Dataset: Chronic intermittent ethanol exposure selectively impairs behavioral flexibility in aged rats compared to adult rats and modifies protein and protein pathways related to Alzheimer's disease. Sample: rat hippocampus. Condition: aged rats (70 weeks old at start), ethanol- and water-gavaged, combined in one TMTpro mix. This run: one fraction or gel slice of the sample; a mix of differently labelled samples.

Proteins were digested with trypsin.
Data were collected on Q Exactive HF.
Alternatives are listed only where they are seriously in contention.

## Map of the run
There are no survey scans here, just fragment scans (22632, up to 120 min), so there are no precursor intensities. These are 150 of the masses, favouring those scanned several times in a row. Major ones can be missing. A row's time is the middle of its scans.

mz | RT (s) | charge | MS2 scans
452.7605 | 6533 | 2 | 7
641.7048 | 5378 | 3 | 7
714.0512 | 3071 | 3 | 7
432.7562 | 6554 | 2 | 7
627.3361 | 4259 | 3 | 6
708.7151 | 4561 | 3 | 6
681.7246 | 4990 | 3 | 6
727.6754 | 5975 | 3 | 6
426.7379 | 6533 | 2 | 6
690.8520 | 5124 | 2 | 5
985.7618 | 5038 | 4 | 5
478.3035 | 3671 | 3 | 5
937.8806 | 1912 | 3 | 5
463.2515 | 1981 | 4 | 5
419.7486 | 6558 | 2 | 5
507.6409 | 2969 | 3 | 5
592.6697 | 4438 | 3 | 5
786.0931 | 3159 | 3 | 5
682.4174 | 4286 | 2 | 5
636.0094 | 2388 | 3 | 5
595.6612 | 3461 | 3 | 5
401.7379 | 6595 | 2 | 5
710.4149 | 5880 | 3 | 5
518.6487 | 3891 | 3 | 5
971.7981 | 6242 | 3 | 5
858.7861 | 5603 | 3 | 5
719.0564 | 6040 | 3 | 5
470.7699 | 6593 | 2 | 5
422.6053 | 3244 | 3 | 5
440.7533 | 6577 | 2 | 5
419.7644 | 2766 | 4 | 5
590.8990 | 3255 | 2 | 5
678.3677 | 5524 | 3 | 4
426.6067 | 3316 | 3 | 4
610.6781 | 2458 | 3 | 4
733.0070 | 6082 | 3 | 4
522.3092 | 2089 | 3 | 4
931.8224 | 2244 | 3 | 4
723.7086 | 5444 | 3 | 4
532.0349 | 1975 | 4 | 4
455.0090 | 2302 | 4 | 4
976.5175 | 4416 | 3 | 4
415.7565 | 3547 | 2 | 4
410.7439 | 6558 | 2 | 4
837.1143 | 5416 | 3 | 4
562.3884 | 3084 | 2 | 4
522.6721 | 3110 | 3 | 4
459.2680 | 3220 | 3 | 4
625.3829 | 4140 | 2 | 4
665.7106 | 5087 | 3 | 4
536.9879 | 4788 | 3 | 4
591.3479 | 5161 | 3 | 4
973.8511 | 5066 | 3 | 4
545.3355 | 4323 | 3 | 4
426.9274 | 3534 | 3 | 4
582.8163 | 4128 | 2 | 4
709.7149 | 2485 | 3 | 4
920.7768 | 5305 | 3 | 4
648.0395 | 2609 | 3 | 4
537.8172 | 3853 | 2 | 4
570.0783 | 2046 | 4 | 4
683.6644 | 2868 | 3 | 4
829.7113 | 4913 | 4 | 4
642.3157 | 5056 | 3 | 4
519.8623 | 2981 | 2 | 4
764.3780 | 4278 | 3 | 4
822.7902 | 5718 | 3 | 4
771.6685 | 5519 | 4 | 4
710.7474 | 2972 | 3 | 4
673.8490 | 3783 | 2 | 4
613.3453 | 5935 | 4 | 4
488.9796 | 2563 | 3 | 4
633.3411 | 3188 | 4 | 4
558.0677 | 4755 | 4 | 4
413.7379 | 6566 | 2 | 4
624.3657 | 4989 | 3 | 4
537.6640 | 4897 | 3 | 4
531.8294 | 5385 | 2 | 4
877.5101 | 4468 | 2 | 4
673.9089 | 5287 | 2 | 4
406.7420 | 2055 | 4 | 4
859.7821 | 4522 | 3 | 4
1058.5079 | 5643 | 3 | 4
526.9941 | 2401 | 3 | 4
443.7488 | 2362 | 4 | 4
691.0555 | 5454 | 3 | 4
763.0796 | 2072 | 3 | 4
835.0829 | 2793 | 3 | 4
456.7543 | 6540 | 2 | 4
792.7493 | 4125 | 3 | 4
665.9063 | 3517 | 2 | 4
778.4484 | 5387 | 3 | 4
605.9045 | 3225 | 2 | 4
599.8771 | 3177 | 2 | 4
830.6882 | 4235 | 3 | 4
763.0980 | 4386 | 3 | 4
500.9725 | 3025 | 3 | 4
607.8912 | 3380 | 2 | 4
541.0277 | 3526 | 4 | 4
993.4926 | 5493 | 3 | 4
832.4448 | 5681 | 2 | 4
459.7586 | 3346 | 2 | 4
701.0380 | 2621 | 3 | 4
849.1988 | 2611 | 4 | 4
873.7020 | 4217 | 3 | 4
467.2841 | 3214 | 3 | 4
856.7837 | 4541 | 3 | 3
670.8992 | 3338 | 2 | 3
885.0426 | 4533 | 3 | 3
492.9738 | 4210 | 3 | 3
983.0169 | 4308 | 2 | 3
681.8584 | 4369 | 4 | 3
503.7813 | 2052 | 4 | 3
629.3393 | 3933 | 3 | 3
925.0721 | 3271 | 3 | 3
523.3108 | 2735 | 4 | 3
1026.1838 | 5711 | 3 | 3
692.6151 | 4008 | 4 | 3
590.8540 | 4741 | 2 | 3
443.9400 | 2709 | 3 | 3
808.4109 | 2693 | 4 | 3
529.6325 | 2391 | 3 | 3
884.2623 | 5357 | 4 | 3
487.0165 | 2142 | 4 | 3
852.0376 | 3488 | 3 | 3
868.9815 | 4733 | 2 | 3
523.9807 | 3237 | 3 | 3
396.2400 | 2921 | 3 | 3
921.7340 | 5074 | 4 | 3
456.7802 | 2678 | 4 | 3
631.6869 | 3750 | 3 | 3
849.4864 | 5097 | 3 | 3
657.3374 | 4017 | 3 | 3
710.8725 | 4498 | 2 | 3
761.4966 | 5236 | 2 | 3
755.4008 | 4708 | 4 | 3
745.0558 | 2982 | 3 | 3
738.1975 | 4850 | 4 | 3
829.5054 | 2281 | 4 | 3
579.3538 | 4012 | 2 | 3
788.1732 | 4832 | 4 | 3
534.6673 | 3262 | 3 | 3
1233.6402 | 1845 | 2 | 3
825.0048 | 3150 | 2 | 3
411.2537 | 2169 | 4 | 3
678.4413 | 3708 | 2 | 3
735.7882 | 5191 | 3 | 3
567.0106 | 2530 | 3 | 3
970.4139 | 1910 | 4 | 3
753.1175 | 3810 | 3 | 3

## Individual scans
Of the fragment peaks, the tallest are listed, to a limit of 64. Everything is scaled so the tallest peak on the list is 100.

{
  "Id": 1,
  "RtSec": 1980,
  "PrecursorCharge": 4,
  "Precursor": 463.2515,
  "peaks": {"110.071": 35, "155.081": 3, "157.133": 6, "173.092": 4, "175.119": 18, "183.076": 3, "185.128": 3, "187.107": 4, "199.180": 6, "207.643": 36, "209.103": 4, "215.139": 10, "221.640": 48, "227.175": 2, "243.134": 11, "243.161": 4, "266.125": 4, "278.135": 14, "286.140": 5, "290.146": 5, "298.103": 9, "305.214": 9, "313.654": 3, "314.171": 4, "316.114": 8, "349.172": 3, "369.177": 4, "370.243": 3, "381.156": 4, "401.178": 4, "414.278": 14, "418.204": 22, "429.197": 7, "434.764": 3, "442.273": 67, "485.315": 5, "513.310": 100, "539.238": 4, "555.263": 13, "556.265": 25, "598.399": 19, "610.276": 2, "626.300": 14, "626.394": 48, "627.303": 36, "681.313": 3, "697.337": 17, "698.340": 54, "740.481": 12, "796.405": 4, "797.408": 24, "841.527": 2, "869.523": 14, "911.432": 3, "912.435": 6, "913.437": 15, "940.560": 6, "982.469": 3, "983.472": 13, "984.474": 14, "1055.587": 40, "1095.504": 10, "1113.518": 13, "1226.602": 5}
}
Fragment annotation:
imm(H)	110.071
internal-AL-CO	157.133
y1	175.119
internal-AL	185.128
internal-LL-CO	199.180
internal-AH	209.103
internal-LE-CO	215.139
b1^2	221.640
internal-LL	227.175
internal-LE	243.134
internal-HQ	266.125
y4^2	278.135
internal-ADV	286.140
y2	290.146
internal-EAD-H2O	298.103
cleaved tag	305.214
y5^2	313.654
internal-LEA	314.171
internal-EAD	316.114
y6^2	349.172
b4^2	370.243
y3-NH3	401.178
a1	414.278
y3	418.204
internal-LEAD	429.197
b5^2	434.764
b1	442.273
a2	485.315
b2	513.310
y4	555.263
y10^2	556.265
a3	598.399
y5	626.300
b3	626.394
y6	697.337
y7	796.405
y8	911.432
y9	982.469
Plausible peptides:
1. (tmtpro)-HALLEADVAAHQDR: almost certain

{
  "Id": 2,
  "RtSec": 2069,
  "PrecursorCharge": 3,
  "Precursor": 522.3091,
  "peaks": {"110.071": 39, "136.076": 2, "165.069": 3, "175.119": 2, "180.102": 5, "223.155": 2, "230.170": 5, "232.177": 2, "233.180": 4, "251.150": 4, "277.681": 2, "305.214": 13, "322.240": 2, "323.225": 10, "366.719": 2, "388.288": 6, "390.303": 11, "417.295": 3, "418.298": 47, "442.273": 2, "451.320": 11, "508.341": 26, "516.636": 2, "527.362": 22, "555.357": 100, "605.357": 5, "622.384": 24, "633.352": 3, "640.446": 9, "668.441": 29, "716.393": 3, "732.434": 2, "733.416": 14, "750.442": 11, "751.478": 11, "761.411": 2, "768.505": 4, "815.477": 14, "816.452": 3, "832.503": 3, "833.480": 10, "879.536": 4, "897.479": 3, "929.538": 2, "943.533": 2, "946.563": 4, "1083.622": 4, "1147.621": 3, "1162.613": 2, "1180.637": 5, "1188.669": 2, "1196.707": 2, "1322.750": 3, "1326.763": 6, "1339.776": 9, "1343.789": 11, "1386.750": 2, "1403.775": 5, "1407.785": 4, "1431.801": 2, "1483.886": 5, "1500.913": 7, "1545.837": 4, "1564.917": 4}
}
Fragment annotation:
imm(H)	110.071
internal-HL-CO	223.155
internal-HL	251.150
cleaved tag	305.214
a1	390.303
b1	418.298
y1	451.320
y2	508.341
precursor-NH3^3	516.636
a2	527.362
b2	555.357
y3-NH3	605.357
y3	622.384
a3	640.446
b3	668.441
y4-H2O	732.434
y4-NH3	733.416
y4	750.442
b4-CH4SO	751.478
b4	815.477
y5-CH4SO	833.480
b5-CH4SO	879.536
y5	897.479
b5	943.533
y6-CH4SO	946.563
y7-CH4SO	1083.622
y7	1147.621
precursor	1564.917
Plausible peptides:
1. (tmtpro)-IHLM(ox)QNGK(tmtpro): almost certain

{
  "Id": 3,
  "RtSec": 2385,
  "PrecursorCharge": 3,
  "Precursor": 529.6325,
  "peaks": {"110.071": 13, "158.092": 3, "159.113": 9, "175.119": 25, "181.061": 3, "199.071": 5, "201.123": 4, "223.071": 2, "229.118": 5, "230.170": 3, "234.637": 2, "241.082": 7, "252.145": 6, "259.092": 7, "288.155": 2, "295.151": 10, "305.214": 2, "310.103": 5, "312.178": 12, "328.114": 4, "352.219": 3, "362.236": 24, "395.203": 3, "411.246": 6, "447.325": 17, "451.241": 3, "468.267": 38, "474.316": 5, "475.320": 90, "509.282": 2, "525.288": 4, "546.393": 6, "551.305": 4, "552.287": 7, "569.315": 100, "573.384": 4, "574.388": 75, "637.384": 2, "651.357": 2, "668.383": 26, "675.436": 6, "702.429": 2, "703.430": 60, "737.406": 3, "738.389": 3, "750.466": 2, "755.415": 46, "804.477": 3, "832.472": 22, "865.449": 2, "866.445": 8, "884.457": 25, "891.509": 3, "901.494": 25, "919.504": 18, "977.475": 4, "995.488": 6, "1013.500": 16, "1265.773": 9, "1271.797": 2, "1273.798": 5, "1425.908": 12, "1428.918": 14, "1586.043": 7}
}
Fragment annotation:
imm(H)	110.071
y1-NH3	158.092
y1	175.119
internal-VT	201.123
internal-VE	229.118
y4^2	234.637
internal-EE-H2O	241.082
internal-EE	259.092
internal-SVT	288.155
y2-NH3	295.151
cleaved tag	305.214
y2	312.178
b1	362.236
internal-TGVH	395.203
y3	411.246
a2	447.325
y4-NH3	451.241
y4	468.267
b2	475.320
a3	546.393
y5-H2O	551.305
y5-NH3	552.287
y5	569.315
b3	574.388
y6-NH3	651.357
y6	668.383
a4	675.436
b4	703.430
y7-H2O	737.406
y7-NH3	738.389
y7	755.415
a5	804.477
b5	832.472
y8-H2O	866.445
y8	884.457
a6	891.509
b6-H2O	901.494
b6	919.504
y9-H2O	995.488
y9	1013.500
Plausible peptides:
1. (tmtpro)-GIVEESVTGVHR: almost certain

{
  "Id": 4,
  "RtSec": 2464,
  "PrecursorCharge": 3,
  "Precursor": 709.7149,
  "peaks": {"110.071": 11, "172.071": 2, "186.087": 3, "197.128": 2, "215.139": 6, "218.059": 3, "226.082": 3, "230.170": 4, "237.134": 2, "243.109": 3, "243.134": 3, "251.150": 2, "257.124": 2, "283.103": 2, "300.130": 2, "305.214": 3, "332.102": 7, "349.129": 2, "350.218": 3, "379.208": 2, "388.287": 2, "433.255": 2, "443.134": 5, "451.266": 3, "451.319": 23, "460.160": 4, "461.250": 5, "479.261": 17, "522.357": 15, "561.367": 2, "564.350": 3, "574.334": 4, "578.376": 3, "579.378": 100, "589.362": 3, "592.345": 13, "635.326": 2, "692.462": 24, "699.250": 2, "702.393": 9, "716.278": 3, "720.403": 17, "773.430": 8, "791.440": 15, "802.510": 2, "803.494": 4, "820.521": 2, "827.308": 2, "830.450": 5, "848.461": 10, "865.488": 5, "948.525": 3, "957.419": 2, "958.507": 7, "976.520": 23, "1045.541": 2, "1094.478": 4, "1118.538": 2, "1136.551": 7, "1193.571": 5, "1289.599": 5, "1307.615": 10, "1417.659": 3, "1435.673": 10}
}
Fragment annotation:
imm(H)	110.071
internal-GN	172.071
internal-GQ	186.087
a2	215.139
internal-C(cam)G	218.059
internal-VH	237.134
internal-NQ	243.109
b2	243.134
internal-HI	251.150
internal-QAG	257.124
internal-GNQ	300.130
cleaved tag	305.214
internal-C(cam)GN	332.102
internal-IVH	350.218
internal-HIQ	379.208
a4	451.266
y1	451.319
internal-QC(cam)GN	460.160
b4-H2O	461.250
b4	479.261
y2	522.357
y3-H2O	561.367
a5	564.350
b5-H2O	574.334
y3	579.378
b5	592.345
y4	692.462
b6-H2O	702.393
b6	720.403
b7-H2O	773.430
b7	791.440
y5-NH3	803.494
y5	820.521
b8-H2O	830.450
b8	848.461
a9	948.525
b9-H2O	958.507
b9	976.520
b10-H2O	1118.538
b10	1136.551
b11	1193.571
b12-H2O	1289.599
b12	1307.615
b13-H2O	1417.659
b13	1435.673
Plausible peptides:
1. EIVHIQAGQC(cam)GNQIGAK(tmtpro): about even
2. EIVHLQAGQC(cam)GNQIGAK(tmtpro): about even
Leucine and isoleucine cannot be told apart here.

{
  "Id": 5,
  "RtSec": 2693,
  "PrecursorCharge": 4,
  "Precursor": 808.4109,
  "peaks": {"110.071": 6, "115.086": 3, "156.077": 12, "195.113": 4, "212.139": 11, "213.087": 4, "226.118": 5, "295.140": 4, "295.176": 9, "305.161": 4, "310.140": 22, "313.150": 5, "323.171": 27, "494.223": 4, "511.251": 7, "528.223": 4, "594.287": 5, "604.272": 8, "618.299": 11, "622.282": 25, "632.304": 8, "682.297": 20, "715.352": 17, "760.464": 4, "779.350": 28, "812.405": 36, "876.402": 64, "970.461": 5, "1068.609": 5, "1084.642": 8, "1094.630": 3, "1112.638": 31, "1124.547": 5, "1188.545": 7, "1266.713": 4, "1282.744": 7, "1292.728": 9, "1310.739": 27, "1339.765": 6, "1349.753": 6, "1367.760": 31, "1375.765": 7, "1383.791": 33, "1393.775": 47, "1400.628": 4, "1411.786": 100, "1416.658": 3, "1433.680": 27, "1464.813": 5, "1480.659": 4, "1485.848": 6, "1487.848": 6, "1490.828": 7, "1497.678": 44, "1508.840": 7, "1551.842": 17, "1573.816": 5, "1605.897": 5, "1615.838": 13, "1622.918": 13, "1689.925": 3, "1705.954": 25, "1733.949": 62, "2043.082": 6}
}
Fragment annotation:
imm(H)	110.071
y1	156.077
internal-PP	195.113
internal-PD	213.087
internal-PQ	226.118
internal-PSQ-H2O	295.140
internal-PPD	310.140
internal-PSQ	313.150
internal-PPQ	323.171
y9-NH3^2	494.223
y4	528.223
y6-CH4SO	618.299
internal-PPDPSQ	622.282
internal-PPQPPD	632.304
y6	682.297
y7-CH4SO	715.352
b4	760.464
y7	779.350
y8-CH4SO	812.405
y8	876.402
a8	1084.642
b8-H2O	1094.630
b8	1112.638
y11-CH4SO	1124.547
y11	1188.545
a10	1282.744
b10-H2O	1292.728
b10	1310.739
a11	1383.791
b11-H2O	1393.775
y13	1400.628
b11	1411.786
y14-CH4SO	1433.680
y14-NH3	1480.659
b12-H2O	1490.828
y14	1497.678
b12	1508.840
b13	1605.897
a14	1705.954
b14	1733.949
b17	2043.082
Plausible peptides:
1. (tmtpro)-RPTTPGPTPTTPPQPPDPSQPPPGPM(ox)QH: almost certain

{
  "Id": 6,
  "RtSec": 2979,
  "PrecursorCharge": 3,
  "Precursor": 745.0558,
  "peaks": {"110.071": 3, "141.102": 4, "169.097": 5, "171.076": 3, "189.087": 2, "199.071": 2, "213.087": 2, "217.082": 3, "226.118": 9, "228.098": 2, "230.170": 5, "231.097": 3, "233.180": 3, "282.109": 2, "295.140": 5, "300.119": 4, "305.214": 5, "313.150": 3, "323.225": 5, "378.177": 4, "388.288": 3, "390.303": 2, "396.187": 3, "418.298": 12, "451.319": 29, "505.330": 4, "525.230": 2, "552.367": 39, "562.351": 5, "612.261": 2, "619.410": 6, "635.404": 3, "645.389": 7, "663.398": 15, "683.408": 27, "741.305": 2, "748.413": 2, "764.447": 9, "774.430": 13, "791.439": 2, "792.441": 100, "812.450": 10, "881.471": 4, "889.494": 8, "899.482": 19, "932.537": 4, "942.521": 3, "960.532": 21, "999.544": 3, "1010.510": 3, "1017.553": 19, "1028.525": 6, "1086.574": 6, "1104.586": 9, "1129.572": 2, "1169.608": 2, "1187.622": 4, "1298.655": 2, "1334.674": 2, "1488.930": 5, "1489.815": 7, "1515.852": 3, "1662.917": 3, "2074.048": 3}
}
Fragment annotation:
internal-PA-CO	141.102
internal-PA	169.097
internal-ST-H2O	171.076
internal-ST	189.087
internal-ES-H2O	199.071
internal-TE-H2O	213.087
internal-ES	217.082
internal-PAG	226.118
internal-TE	231.097
cleaved tag	305.214
internal-PAGS	313.150
a1	390.303
b1	418.298
y1	451.319
b2	505.330
y2	552.367
b3	562.351
a4	635.404
b4-H2O	645.389
b4	663.398
y3	683.408
a5	764.447
b5-H2O	774.430
b5	792.441
y4	812.450
y5-H2O	881.471
b6	889.494
y5	899.482
a7	932.537
b7-H2O	942.521
b7	960.532
b8-H2O	999.544
y6-H2O	1010.510
b8	1017.553
y6	1028.525
b9-H2O	1086.574
b9	1104.586
y7	1129.572
b10-H2O	1187.622
b11	1334.674
Plausible peptides:
1. (tmtpro)-ISGTEPAGSTESEMTK(tmtpro): almost certain

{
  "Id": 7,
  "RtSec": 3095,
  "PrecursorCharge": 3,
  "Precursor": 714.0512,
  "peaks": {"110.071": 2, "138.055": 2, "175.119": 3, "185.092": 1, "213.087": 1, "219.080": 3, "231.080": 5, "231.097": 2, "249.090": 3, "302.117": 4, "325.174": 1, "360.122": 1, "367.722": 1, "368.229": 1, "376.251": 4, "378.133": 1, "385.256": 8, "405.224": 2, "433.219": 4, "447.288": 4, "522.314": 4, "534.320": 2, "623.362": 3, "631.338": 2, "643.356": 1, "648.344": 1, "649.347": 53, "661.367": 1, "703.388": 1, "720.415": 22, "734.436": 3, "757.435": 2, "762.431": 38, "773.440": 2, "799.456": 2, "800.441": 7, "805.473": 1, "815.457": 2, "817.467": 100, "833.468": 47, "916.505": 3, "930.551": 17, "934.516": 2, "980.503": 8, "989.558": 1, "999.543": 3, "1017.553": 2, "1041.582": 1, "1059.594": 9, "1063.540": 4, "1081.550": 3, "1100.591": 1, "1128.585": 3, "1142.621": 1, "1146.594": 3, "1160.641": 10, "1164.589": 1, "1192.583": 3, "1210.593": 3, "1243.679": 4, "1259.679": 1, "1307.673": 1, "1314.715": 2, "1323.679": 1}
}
Fragment annotation:
imm(H)	110.071
y1	175.119
internal-TE-H2O	213.087
internal-AM(ox)	219.080
internal-M(ox)T-H2O	231.080
internal-TE	231.097
internal-M(ox)T	249.090
internal-M(ox)TE-H2O	360.122
y3-NH3	368.229
b1	376.251
internal-M(ox)TE	378.133
y3	385.256
internal-PPTH	433.219
b2	447.288
y4	522.314
b3	534.320
y5	623.362
b4-H2O	631.338
internal-PPTHPI	643.356
b4	649.347
y6-NH3	703.388
y6	720.415
a5	734.436
b5	762.431
y7-H2O	799.456
y7-NH3	800.441
a6	805.473
b6-H2O	815.457
y7	817.467
b6	833.468
b7-CH4SO	916.505
y8	930.551
b7	980.503
b8-CH4SO	1017.553
y9-H2O	1041.582
y9	1059.594
b8-H2O	1063.540
b8	1081.550
y10-H2O	1142.621
b9-CH4SO	1146.594
y10	1160.641
b9-H2O	1192.583
b9	1210.593
y11-CH4SO	1243.679
b10-CH4SO	1259.679
y11	1307.673
y12-CH4SO	1314.715
b10	1323.679
Plausible peptides:
1. (tmtpro)-AASDIAM(ox)TELPPTHPIR: almost certain

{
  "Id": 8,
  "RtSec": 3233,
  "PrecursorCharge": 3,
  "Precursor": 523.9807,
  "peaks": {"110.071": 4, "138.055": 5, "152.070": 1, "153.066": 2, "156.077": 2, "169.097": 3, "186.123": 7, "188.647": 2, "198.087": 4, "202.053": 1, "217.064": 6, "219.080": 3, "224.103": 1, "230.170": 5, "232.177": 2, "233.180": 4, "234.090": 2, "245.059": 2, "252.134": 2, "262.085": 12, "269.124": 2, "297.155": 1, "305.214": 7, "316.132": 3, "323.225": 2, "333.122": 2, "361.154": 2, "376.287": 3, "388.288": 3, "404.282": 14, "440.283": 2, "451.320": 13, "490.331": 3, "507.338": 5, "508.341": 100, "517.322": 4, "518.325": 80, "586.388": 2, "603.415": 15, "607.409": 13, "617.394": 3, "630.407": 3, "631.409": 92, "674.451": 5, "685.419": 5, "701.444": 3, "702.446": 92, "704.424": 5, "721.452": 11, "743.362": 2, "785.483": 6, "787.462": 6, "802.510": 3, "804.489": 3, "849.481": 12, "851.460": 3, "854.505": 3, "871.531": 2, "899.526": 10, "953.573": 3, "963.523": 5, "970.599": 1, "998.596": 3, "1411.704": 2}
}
Fragment annotation:
internal-AM(ox)	219.080
internal-M(ox)N-CO	234.090
internal-M(ox)N	262.085
cleaved tag	305.214
internal-AM(ox)N	333.122
internal-M(ox)NV	361.154
a1	376.287
b1	404.282
y1	451.320
a2	490.331
y2	508.341
b2	518.325
a3	603.415
y3	607.409
b3	631.409
a4	674.451
b4-NH3	685.419
b4	702.446
y4-NH3	704.424
y4	721.452
b5-CH4SO	785.483
y5-CH4SO	804.489
b5	849.481
y5-NH3	851.460
b6-CH4SO	899.526
b6	963.523
b7-CH4SO	998.596
Plausible peptides:
1. (tmtpro)-VNLAM(ox)NVGK(tmtpro): almost certain

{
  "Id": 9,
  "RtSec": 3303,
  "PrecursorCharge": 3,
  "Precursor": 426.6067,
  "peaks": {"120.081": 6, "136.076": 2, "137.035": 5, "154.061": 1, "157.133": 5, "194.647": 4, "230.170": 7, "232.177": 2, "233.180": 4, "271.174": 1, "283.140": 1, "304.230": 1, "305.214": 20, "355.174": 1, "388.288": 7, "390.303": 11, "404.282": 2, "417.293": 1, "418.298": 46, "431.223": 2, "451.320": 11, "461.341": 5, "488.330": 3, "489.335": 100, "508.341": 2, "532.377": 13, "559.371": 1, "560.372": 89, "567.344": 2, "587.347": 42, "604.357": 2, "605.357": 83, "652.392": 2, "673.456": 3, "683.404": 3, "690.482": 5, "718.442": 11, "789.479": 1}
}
Fragment annotation:
cleaved tag	305.214
a1	390.303
b1	418.298
y1	451.320
a2	461.341
b2	489.335
y2	508.341
a3	532.377
b3	560.372
y3-H2O	587.347
y3	605.357
b4	673.456
y4	718.442
y5	789.479
Plausible peptides:
1. (tmtpro)-LAALN(-nh3)GK(tmtpro): highly likely

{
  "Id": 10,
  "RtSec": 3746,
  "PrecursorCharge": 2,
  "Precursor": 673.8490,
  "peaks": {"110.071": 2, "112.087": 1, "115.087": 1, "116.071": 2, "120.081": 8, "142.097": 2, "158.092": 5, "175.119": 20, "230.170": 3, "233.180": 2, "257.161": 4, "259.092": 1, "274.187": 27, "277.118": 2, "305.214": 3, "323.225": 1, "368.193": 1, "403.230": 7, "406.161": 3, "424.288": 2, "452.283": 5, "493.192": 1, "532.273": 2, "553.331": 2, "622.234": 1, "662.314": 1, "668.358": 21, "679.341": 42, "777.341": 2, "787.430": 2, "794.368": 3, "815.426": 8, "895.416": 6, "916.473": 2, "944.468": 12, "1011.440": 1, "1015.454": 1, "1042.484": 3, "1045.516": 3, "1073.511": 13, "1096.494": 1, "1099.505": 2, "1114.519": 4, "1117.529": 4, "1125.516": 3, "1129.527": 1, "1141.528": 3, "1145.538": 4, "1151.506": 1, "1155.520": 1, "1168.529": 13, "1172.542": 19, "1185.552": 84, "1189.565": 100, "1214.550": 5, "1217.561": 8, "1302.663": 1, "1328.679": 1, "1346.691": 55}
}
Fragment annotation:
imm(R-NH3)	112.087
imm(F)	120.081
y1-NH3	158.092
y1	175.119
y2-NH3	257.161
y2	274.187
cleaved tag	305.214
y3	403.230
internal-FEE	406.161
a1	424.288
b1	452.283
internal-TDFE	493.192
y4	532.273
b2	553.331
y5-NH3	662.314
b3	668.358
y5	679.341
y6-NH3	777.341
a4	787.430
y6	794.368
b4	815.426
y7	895.416
a5	916.473
b5	944.468
a6	1045.516
b6	1073.511
precursor	1346.691
Plausible peptides:
1. (tmtpro)-FTDFEEVR: almost certain

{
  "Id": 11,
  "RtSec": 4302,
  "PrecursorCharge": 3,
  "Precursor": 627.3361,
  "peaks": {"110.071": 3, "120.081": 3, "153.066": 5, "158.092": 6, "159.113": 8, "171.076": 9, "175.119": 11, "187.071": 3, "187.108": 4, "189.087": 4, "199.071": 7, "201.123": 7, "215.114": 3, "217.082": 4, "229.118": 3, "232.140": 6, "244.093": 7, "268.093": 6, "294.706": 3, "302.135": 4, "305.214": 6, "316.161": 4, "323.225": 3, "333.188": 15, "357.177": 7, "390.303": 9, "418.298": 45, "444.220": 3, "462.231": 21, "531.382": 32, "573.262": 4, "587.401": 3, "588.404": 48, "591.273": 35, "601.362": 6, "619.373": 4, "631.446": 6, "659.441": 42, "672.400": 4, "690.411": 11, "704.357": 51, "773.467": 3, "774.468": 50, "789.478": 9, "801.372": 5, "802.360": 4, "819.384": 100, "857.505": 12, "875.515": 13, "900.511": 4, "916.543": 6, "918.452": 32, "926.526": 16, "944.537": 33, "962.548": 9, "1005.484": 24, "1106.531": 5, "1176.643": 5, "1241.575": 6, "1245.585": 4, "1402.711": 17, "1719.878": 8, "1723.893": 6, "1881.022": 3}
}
Fragment annotation:
y1-NH3	158.092
internal-SV-CO	159.113
internal-TS-H2O	171.076
y1	175.119
internal-AD	187.071
internal-SV	187.108
internal-TS	189.087
internal-DT-H2O	199.071
internal-DL-CO	201.123
y2-NH3	215.114
internal-DT	217.082
internal-DL	229.118
y2	232.140
internal-GAD	244.093
internal-SVD	302.135
cleaved tag	305.214
y3-NH3	316.161
y3	333.188
internal-LGAD	357.177
a1	390.303
b1	418.298
y4-H2O	444.220
y4	462.231
b2	531.382
y5-H2O	573.262
b3	588.404
y5	591.273
a4	631.446
b4	659.441
y6	704.357
b5	774.468
y7-H2O	801.372
y7-NH3	802.360
y7	819.384
b6-H2O	857.505
b6	875.515
y8	918.452
b7-H2O	944.537
b7	962.548
y9	1005.484
y10	1106.531
b9	1176.643
Plausible peptides:
1. (tmtpro)-ILGADTSVDLEETGR: almost certain

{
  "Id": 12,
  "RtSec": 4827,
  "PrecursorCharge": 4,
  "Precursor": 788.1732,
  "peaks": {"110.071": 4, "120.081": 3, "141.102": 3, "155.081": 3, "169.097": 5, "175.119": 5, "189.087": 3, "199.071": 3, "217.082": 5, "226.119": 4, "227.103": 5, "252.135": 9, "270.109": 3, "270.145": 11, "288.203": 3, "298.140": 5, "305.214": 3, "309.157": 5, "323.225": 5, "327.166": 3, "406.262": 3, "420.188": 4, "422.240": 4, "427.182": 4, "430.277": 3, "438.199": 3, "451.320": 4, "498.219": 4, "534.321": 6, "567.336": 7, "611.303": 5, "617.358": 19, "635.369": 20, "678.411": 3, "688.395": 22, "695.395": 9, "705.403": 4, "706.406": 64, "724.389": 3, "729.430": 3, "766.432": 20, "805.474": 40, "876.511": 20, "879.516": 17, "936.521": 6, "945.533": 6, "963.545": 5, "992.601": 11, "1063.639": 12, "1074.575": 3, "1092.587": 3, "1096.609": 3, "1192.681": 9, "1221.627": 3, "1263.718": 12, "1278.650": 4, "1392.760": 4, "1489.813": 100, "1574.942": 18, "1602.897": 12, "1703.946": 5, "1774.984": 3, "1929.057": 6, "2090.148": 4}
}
Fragment annotation:
imm(H)	110.071
internal-PA-CO	141.102
internal-GP	155.081
internal-PA	169.097
y1	175.119
internal-SE-CO	189.087
internal-SE-H2O	199.071
internal-SE	217.082
internal-GPA	226.119
internal-PE	227.103
internal-PAT-H2O	252.135
internal-PAT	270.145
y2	288.203
internal-PEA	298.140
cleaved tag	305.214
internal-GPAT	327.166
b1	406.262
internal-PEAE	427.182
y4	430.277
internal-PEAEA	498.219
b2	534.321
y5	567.336
internal-PEAEAL	611.303
b3-H2O	617.358
b3	635.369
a4	678.411
b4-H2O	688.395
y6	695.395
b4	706.406
y7	766.432
b5	805.474
b6	876.511
y8	879.516
y18^2	936.521
b7-H2O	945.533
b7	963.545
y9	992.601
y10	1063.639
b8-H2O	1074.575
b8	1092.587
y11	1192.681
b9	1221.627
y12	1263.718
b10	1278.650
y13	1392.760
y14	1489.813
y15	1602.897
y16	1703.946
y17	1774.984
y19	1929.057
Plausible peptides:
1. (tmtpro)-TQTAVASEEGPATLPEAEALLAQHAALR: almost certain

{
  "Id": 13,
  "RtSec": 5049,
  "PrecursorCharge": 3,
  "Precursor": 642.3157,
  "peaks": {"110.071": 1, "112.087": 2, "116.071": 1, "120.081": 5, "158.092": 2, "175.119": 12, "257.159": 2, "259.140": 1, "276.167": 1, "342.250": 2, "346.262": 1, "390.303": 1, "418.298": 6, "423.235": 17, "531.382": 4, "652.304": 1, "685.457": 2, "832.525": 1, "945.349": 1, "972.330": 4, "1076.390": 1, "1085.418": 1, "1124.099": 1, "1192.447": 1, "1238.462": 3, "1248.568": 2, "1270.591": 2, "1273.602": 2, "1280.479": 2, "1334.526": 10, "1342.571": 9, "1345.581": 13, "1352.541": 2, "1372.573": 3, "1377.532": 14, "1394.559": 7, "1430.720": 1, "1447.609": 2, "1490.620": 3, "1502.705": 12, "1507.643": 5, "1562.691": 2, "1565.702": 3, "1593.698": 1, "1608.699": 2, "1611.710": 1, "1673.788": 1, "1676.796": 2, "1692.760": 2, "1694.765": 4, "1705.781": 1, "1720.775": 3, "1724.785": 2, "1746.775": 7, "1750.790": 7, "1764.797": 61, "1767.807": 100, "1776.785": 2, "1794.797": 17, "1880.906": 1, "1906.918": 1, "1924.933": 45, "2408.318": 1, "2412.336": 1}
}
Fragment annotation:
imm(R-NH3)	112.087
imm(F)	120.081
y1-NH3	158.092
y1	175.119
y2-NH3	259.140
y2	276.167
a1	390.303
b1	418.298
y3	423.235
b2	531.382
b4	685.457
b5	832.525
y8-NH3	945.349
y9-NH3	1076.390
y11-NH3	1280.479
y12-NH3	1377.532
y12	1394.559
y13-NH3	1490.620
b11	1502.705
y13	1507.643
precursor	1924.933
Plausible peptides:
1. (tmtpro)-IIPGFMC(cam)QGGDFTR with a sodium ion in place of a proton (+21.982 Da) (unlocalised): highly likely

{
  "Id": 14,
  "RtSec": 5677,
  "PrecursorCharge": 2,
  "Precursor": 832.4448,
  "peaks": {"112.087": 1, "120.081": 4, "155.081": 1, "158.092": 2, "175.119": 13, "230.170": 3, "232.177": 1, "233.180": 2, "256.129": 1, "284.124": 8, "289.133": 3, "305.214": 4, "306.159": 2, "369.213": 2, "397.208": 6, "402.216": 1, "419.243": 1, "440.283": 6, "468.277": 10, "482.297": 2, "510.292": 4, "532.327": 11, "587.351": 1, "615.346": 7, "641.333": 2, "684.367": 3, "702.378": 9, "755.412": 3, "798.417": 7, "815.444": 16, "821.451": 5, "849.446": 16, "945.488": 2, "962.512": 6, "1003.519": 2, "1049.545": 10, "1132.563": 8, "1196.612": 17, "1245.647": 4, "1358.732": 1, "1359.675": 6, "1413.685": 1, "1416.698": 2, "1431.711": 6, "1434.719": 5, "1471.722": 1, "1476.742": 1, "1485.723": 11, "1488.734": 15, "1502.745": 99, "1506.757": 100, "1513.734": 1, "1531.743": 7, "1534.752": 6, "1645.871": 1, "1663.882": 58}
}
Fragment annotation:
imm(R-NH3)	112.087
imm(F)	120.081
y1-NH3	158.092
y1	175.119
internal-PGE	284.124
y2-NH3	289.133
cleaved tag	305.214
y2	306.159
internal-PGEL	397.208
y3-NH3	402.216
y3	419.243
a1	440.283
b1	468.277
internal-PGELL	510.292
y4	532.327
a2	587.351
b2	615.346
internal-PGELLM	641.333
b3-H2O	684.367
b3	702.378
y7-NH3	798.417
y7	815.444
a4	821.451
b4	849.446
y8-NH3	945.488
y8	962.512
b6	1003.519
y9	1049.545
b7	1132.563
y10	1196.612
b8	1245.647
b9	1358.732
precursor	1663.882
Plausible peptides:
1. (tmtpro)-YFSFPGELLMR: almost certain

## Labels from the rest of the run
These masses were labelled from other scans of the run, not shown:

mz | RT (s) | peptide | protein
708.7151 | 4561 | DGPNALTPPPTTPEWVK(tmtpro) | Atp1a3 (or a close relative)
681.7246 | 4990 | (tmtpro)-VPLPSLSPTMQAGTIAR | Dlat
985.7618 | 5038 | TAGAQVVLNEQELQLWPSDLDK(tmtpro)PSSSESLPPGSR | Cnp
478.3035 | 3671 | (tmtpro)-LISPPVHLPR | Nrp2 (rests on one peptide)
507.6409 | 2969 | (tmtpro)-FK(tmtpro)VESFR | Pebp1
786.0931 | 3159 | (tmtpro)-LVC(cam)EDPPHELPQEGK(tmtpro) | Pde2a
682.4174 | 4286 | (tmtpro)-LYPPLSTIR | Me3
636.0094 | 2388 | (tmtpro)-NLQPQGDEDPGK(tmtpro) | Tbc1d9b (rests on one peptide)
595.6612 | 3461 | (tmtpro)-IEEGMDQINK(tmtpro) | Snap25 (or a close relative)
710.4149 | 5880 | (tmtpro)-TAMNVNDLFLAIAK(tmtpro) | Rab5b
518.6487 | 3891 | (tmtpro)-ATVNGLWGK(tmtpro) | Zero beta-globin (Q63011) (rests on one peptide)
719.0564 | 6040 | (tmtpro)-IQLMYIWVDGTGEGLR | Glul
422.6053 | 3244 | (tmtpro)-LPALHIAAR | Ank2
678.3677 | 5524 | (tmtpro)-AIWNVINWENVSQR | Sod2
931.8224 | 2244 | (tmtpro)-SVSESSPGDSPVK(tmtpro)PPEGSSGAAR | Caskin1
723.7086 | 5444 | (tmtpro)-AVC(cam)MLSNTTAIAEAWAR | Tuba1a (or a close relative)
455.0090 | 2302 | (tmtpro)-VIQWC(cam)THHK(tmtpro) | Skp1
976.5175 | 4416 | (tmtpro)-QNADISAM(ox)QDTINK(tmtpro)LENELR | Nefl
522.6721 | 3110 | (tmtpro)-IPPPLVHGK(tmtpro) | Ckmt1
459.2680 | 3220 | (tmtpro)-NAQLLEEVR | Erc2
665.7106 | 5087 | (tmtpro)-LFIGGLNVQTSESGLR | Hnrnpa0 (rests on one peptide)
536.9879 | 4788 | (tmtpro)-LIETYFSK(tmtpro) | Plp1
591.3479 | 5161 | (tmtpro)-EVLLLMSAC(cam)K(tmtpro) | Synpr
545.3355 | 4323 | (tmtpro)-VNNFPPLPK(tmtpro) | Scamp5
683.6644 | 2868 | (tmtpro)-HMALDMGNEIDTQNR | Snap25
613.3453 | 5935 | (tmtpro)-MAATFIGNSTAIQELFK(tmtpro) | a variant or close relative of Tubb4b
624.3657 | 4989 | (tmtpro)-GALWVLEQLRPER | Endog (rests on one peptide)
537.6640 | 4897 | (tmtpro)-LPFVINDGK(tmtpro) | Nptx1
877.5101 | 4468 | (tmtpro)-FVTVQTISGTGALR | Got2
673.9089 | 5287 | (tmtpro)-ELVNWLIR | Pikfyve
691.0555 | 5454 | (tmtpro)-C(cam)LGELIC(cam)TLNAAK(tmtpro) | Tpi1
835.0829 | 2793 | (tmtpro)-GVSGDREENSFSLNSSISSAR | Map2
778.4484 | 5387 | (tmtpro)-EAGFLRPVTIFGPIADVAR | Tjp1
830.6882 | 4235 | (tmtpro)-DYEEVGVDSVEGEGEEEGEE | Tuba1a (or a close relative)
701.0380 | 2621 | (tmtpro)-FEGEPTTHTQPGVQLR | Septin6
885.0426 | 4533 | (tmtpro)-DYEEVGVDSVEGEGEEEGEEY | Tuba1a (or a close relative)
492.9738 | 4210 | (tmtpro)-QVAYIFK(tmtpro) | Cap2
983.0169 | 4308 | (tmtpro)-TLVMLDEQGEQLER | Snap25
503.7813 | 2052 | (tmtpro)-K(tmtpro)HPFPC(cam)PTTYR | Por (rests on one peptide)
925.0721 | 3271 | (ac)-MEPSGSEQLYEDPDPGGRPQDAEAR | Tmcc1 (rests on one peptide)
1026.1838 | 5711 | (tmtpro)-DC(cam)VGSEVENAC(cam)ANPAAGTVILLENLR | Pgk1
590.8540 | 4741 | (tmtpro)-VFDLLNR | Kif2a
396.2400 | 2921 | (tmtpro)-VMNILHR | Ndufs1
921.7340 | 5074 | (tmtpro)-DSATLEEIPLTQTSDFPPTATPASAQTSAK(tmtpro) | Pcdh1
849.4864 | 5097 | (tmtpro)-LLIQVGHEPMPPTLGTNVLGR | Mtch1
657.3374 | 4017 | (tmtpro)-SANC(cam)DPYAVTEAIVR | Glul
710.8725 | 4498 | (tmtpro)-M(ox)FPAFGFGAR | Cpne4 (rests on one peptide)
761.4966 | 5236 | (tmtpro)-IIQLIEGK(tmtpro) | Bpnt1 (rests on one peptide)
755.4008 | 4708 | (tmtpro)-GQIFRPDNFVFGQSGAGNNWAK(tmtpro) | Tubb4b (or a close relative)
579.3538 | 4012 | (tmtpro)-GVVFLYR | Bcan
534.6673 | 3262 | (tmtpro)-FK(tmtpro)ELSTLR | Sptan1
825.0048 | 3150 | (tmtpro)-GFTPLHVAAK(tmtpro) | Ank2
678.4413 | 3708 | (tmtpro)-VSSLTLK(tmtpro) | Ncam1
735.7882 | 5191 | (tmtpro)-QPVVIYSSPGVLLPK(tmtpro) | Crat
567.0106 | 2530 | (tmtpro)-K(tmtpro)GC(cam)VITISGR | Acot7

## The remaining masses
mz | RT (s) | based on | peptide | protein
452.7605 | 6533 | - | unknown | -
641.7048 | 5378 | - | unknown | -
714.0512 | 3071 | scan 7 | (tmtpro)-AASDIAM(ox)TELPPTHPIR | Ywhae
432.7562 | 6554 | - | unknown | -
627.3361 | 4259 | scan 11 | (tmtpro)-ILGADTSVDLEETGR | Atp5f1a
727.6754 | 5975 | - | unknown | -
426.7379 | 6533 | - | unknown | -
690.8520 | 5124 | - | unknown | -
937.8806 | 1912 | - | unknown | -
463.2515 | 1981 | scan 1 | (tmtpro)-HALLEADVAAHQDR | Sptan1
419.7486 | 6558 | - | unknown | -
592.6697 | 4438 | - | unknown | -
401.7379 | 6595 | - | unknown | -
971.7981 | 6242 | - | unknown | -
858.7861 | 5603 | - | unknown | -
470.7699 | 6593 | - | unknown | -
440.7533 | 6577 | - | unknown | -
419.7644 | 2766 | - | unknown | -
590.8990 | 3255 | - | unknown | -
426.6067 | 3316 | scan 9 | (tmtpro)-LAALN(-nh3)GK(tmtpro) | Ncam1
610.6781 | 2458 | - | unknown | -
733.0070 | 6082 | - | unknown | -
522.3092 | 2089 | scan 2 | (tmtpro)-IHLM(ox)QNGK(tmtpro) | Syt1 (or a close relative)
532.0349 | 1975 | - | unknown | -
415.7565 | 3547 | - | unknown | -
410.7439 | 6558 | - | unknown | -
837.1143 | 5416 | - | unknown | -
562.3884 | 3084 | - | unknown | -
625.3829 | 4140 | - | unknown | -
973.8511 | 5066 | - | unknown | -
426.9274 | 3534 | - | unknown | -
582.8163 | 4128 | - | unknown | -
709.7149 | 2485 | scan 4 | EIVHIQAGQC(cam)GNQIGAK(tmtpro) (I or L uncertain) | Tubb4b (or a close relative)
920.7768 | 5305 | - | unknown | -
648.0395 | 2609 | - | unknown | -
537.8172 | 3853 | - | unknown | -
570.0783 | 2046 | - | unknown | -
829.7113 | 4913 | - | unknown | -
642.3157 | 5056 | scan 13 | (tmtpro)-IIPGFMC(cam)QGGDFTR and a sodium ion in place of a proton (+21.982 Da), position not fixed by the fragments | Ppia
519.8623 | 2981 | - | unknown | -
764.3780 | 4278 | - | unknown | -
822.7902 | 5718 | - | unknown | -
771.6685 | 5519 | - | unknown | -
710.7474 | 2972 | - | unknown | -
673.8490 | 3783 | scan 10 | (tmtpro)-FTDFEEVR | Dnm1
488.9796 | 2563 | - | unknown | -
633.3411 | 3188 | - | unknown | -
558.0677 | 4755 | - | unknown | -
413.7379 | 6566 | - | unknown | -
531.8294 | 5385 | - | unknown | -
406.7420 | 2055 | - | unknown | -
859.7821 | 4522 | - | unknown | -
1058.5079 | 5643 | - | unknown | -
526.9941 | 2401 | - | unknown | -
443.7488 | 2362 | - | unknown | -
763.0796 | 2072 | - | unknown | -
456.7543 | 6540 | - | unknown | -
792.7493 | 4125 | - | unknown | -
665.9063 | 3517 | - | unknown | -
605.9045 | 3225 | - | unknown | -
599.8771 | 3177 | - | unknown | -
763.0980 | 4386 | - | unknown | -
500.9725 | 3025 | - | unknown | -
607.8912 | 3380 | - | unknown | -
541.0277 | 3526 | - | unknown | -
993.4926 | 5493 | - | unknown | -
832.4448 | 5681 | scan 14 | (tmtpro)-YFSFPGELLMR | Slc1a3 (or a close relative)
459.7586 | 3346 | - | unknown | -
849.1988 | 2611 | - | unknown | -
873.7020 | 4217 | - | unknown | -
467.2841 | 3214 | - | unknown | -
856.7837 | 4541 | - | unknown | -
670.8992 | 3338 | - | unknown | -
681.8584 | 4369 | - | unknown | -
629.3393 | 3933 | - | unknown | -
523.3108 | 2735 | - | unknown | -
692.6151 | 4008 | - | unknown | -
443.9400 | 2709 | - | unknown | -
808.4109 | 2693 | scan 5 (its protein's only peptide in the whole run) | (tmtpro)-RPTTPGPTPTTPPQPPDPSQPPPGPM(ox)QH | Ppp1r11 (rests on one peptide)
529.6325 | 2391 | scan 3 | (tmtpro)-GIVEESVTGVHR | Ahcyl1
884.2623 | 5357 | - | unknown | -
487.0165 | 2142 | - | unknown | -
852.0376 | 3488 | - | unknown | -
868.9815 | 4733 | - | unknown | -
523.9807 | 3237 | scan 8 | (tmtpro)-VNLAM(ox)NVGK(tmtpro) | Pkm
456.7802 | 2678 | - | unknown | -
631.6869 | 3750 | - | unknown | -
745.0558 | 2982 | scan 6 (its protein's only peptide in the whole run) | (tmtpro)-ISGTEPAGSTESEMTK(tmtpro) | Anln (rests on one peptide)
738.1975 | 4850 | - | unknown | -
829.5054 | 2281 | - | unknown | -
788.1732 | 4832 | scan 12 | (tmtpro)-TQTAVASEEGPATLPEAEALLAQHAALR | Sptbn2
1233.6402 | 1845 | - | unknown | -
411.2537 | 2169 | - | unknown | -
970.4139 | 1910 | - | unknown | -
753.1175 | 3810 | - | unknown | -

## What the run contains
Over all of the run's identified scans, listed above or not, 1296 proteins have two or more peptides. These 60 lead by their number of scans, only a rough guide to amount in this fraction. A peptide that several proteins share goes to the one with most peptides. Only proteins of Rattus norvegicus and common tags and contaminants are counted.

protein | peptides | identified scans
Tubulin beta-4B chain (Tubb4b, Q6P9T8) (or a close relative) | 30 | 90
Synaptosomal-associated protein 25 (Snap25, P60881) | 10 | 60
Spectrin alpha chain, non-erythrocytic 1 (Sptan1, P16086) | 36 | 58
Tubulin alpha-1A chain (Tuba1a, P68370) (or a close relative) | 28 | 57
Sodium/potassium-transporting ATPase subunit alpha-3 (Atp1a3, P06687) | 30 | 48
Clathrin heavy chain 1 (Cltc, P11442) | 30 | 45
Non-selective voltage-gated ion channel VDAC1 (Vdac1, Q9Z2L0) | 6 | 45
Microtubule-associated protein 2 (Map2, P15146) | 26 | 44
Glial fibrillary acidic protein (Gfap, P47819) | 7 | 43
Pyruvate kinase PKM (Pkm, P11980) | 9 | 42
Myelin basic protein (Mbp, P02688) | 10 | 40
Cytoplasmic dynein 1 heavy chain 1 (Dync1h1, P38650) | 25 | 34
Myelin proteolipid protein (Plp1, P60203) | 10 | 34
Actin, cytoplasmic 1 (Actb, P60711) | 13 | 30
Triosephosphate isomerase (Tpi1, P48500) | 6 | 29
Dynamin-1 (Dnm1, P21575) | 14 | 28
Plectin (Plec, P30427) | 22 | 26
Neural cell adhesion molecule 1 (Ncam1, P13596) | 12 | 26
Microtubule-associated protein 1A (Map1a, P34926) | 20 | 25
V-type proton ATPase subunit B, brain isoform (Atp6v1b2, P62815) | 8 | 25
Creatine kinase B-type (Ckb, P07335) | 7 | 25
Ankyrin 2 (Ank2, A0A0G2KAS9) | 17 | 24
ATP synthase F(1) complex subunit alpha, mitochondrial (Atp5f1a, P15999) | 10 | 22
Creatine kinase U-type, mitochondrial (Ckmt1, P25809) | 3 | 22
Ryanodine receptor 2 (Ryr2, B0LPN4) | 15 | 21
Spectrin beta chain (Sptbn1, A6JQC5) | 15 | 21
Guanine nucleotide-binding protein G(o) subunit alpha (Gnao1, P59215) | 14 | 21
Microtubule-associated protein 1B (Map1b, P15205) | 14 | 20
Excitatory amino acid transporter 2 (Slc1a2, P31596) | 9 | 20
14-3-3 protein epsilon (Ywhae, P62260) | 8 | 20
Unconventional myosin-Va (Myo5a, Q9QYF3) | 14 | 19
Alpha-enolase (Eno1, P04764) | 11 | 19
Syntaxin-binding protein 1 (Stxbp1, P61765) | 10 | 19
Phosphatidylethanolamine-binding protein 1 (Pebp1, P31044) | 6 | 19
Glutamine synthetase (Glul, P09606) | 6 | 19
Neurofilament light polypeptide (Nefl, P19527) | 6 | 19
Glyceraldehyde-3-phosphate dehydrogenase (Gapdh, P04797) | 15 | 18
V-type proton ATPase catalytic subunit A (Atp6v1a, A0A1W2Q641) | 13 | 18
Cytoplasmic FMR1-interacting protein (Cyfip2, D3ZX82) | 12 | 18
Synapsin-1 (Syn1, P09951) | 10 | 18
Ubiquitin-like modifier-activating enzyme 1 (Uba1, Q5U300) | 9 | 18
ADP/ATP translocase 1 (Slc25a4, Q05962) | 6 | 18
S-phase kinase-associated protein 1 (Skp1, Q6PEC4) | 6 | 18
Calcium-dependent secretion activator 1 (Cadps, Q62717) | 10 | 17
Myosin-10 (Myh10, Q9JLT0) | 10 | 17
Thy-1 membrane glycoprotein (Thy1, P01830) | 3 | 17
Fructose-bisphosphate aldolase A (Aldoa, P05065) | 10 | 16
Spectrin beta chain, non-erythrocytic 2 (Sptbn2, Q9QWN8) | 9 | 16
Guanine nucleotide-binding protein G(I)/G(S)/G(T) subunit beta-1 (Gnb1, P54311) | 8 | 16
Actin-related protein 3 (Actr3, Q4V7C7) | 8 | 16
Excitatory amino acid transporter 1 (Slc1a3, P24942) | 6 | 16
E3 ubiquitin-protein ligase UBR4 (Ubr4, Q2TL32) | 11 | 15
Plasma membrane calcium-transporting ATPase 1 (Atp2b1, P11505) | 11 | 15
2',3'-cyclic-nucleotide 3'-phosphodiesterase (Cnp, P13233) | 9 | 15
Glutamate receptor 2 (Gria2, P19491) | 8 | 15
Ras-related protein Rab-3A (Rab3a, P63012) | 5 | 15
Tubulin beta-5 chain (Tubb5, P69897) | 2 | 15
Dihydropyrimidinase-related protein 2 (Dpysl2, P47942) | 12 | 14
Protein piccolo (Pclo, Q9JKS6) | 10 | 14
Dynamin-1-like protein (Dnm1l, O35303) | 10 | 14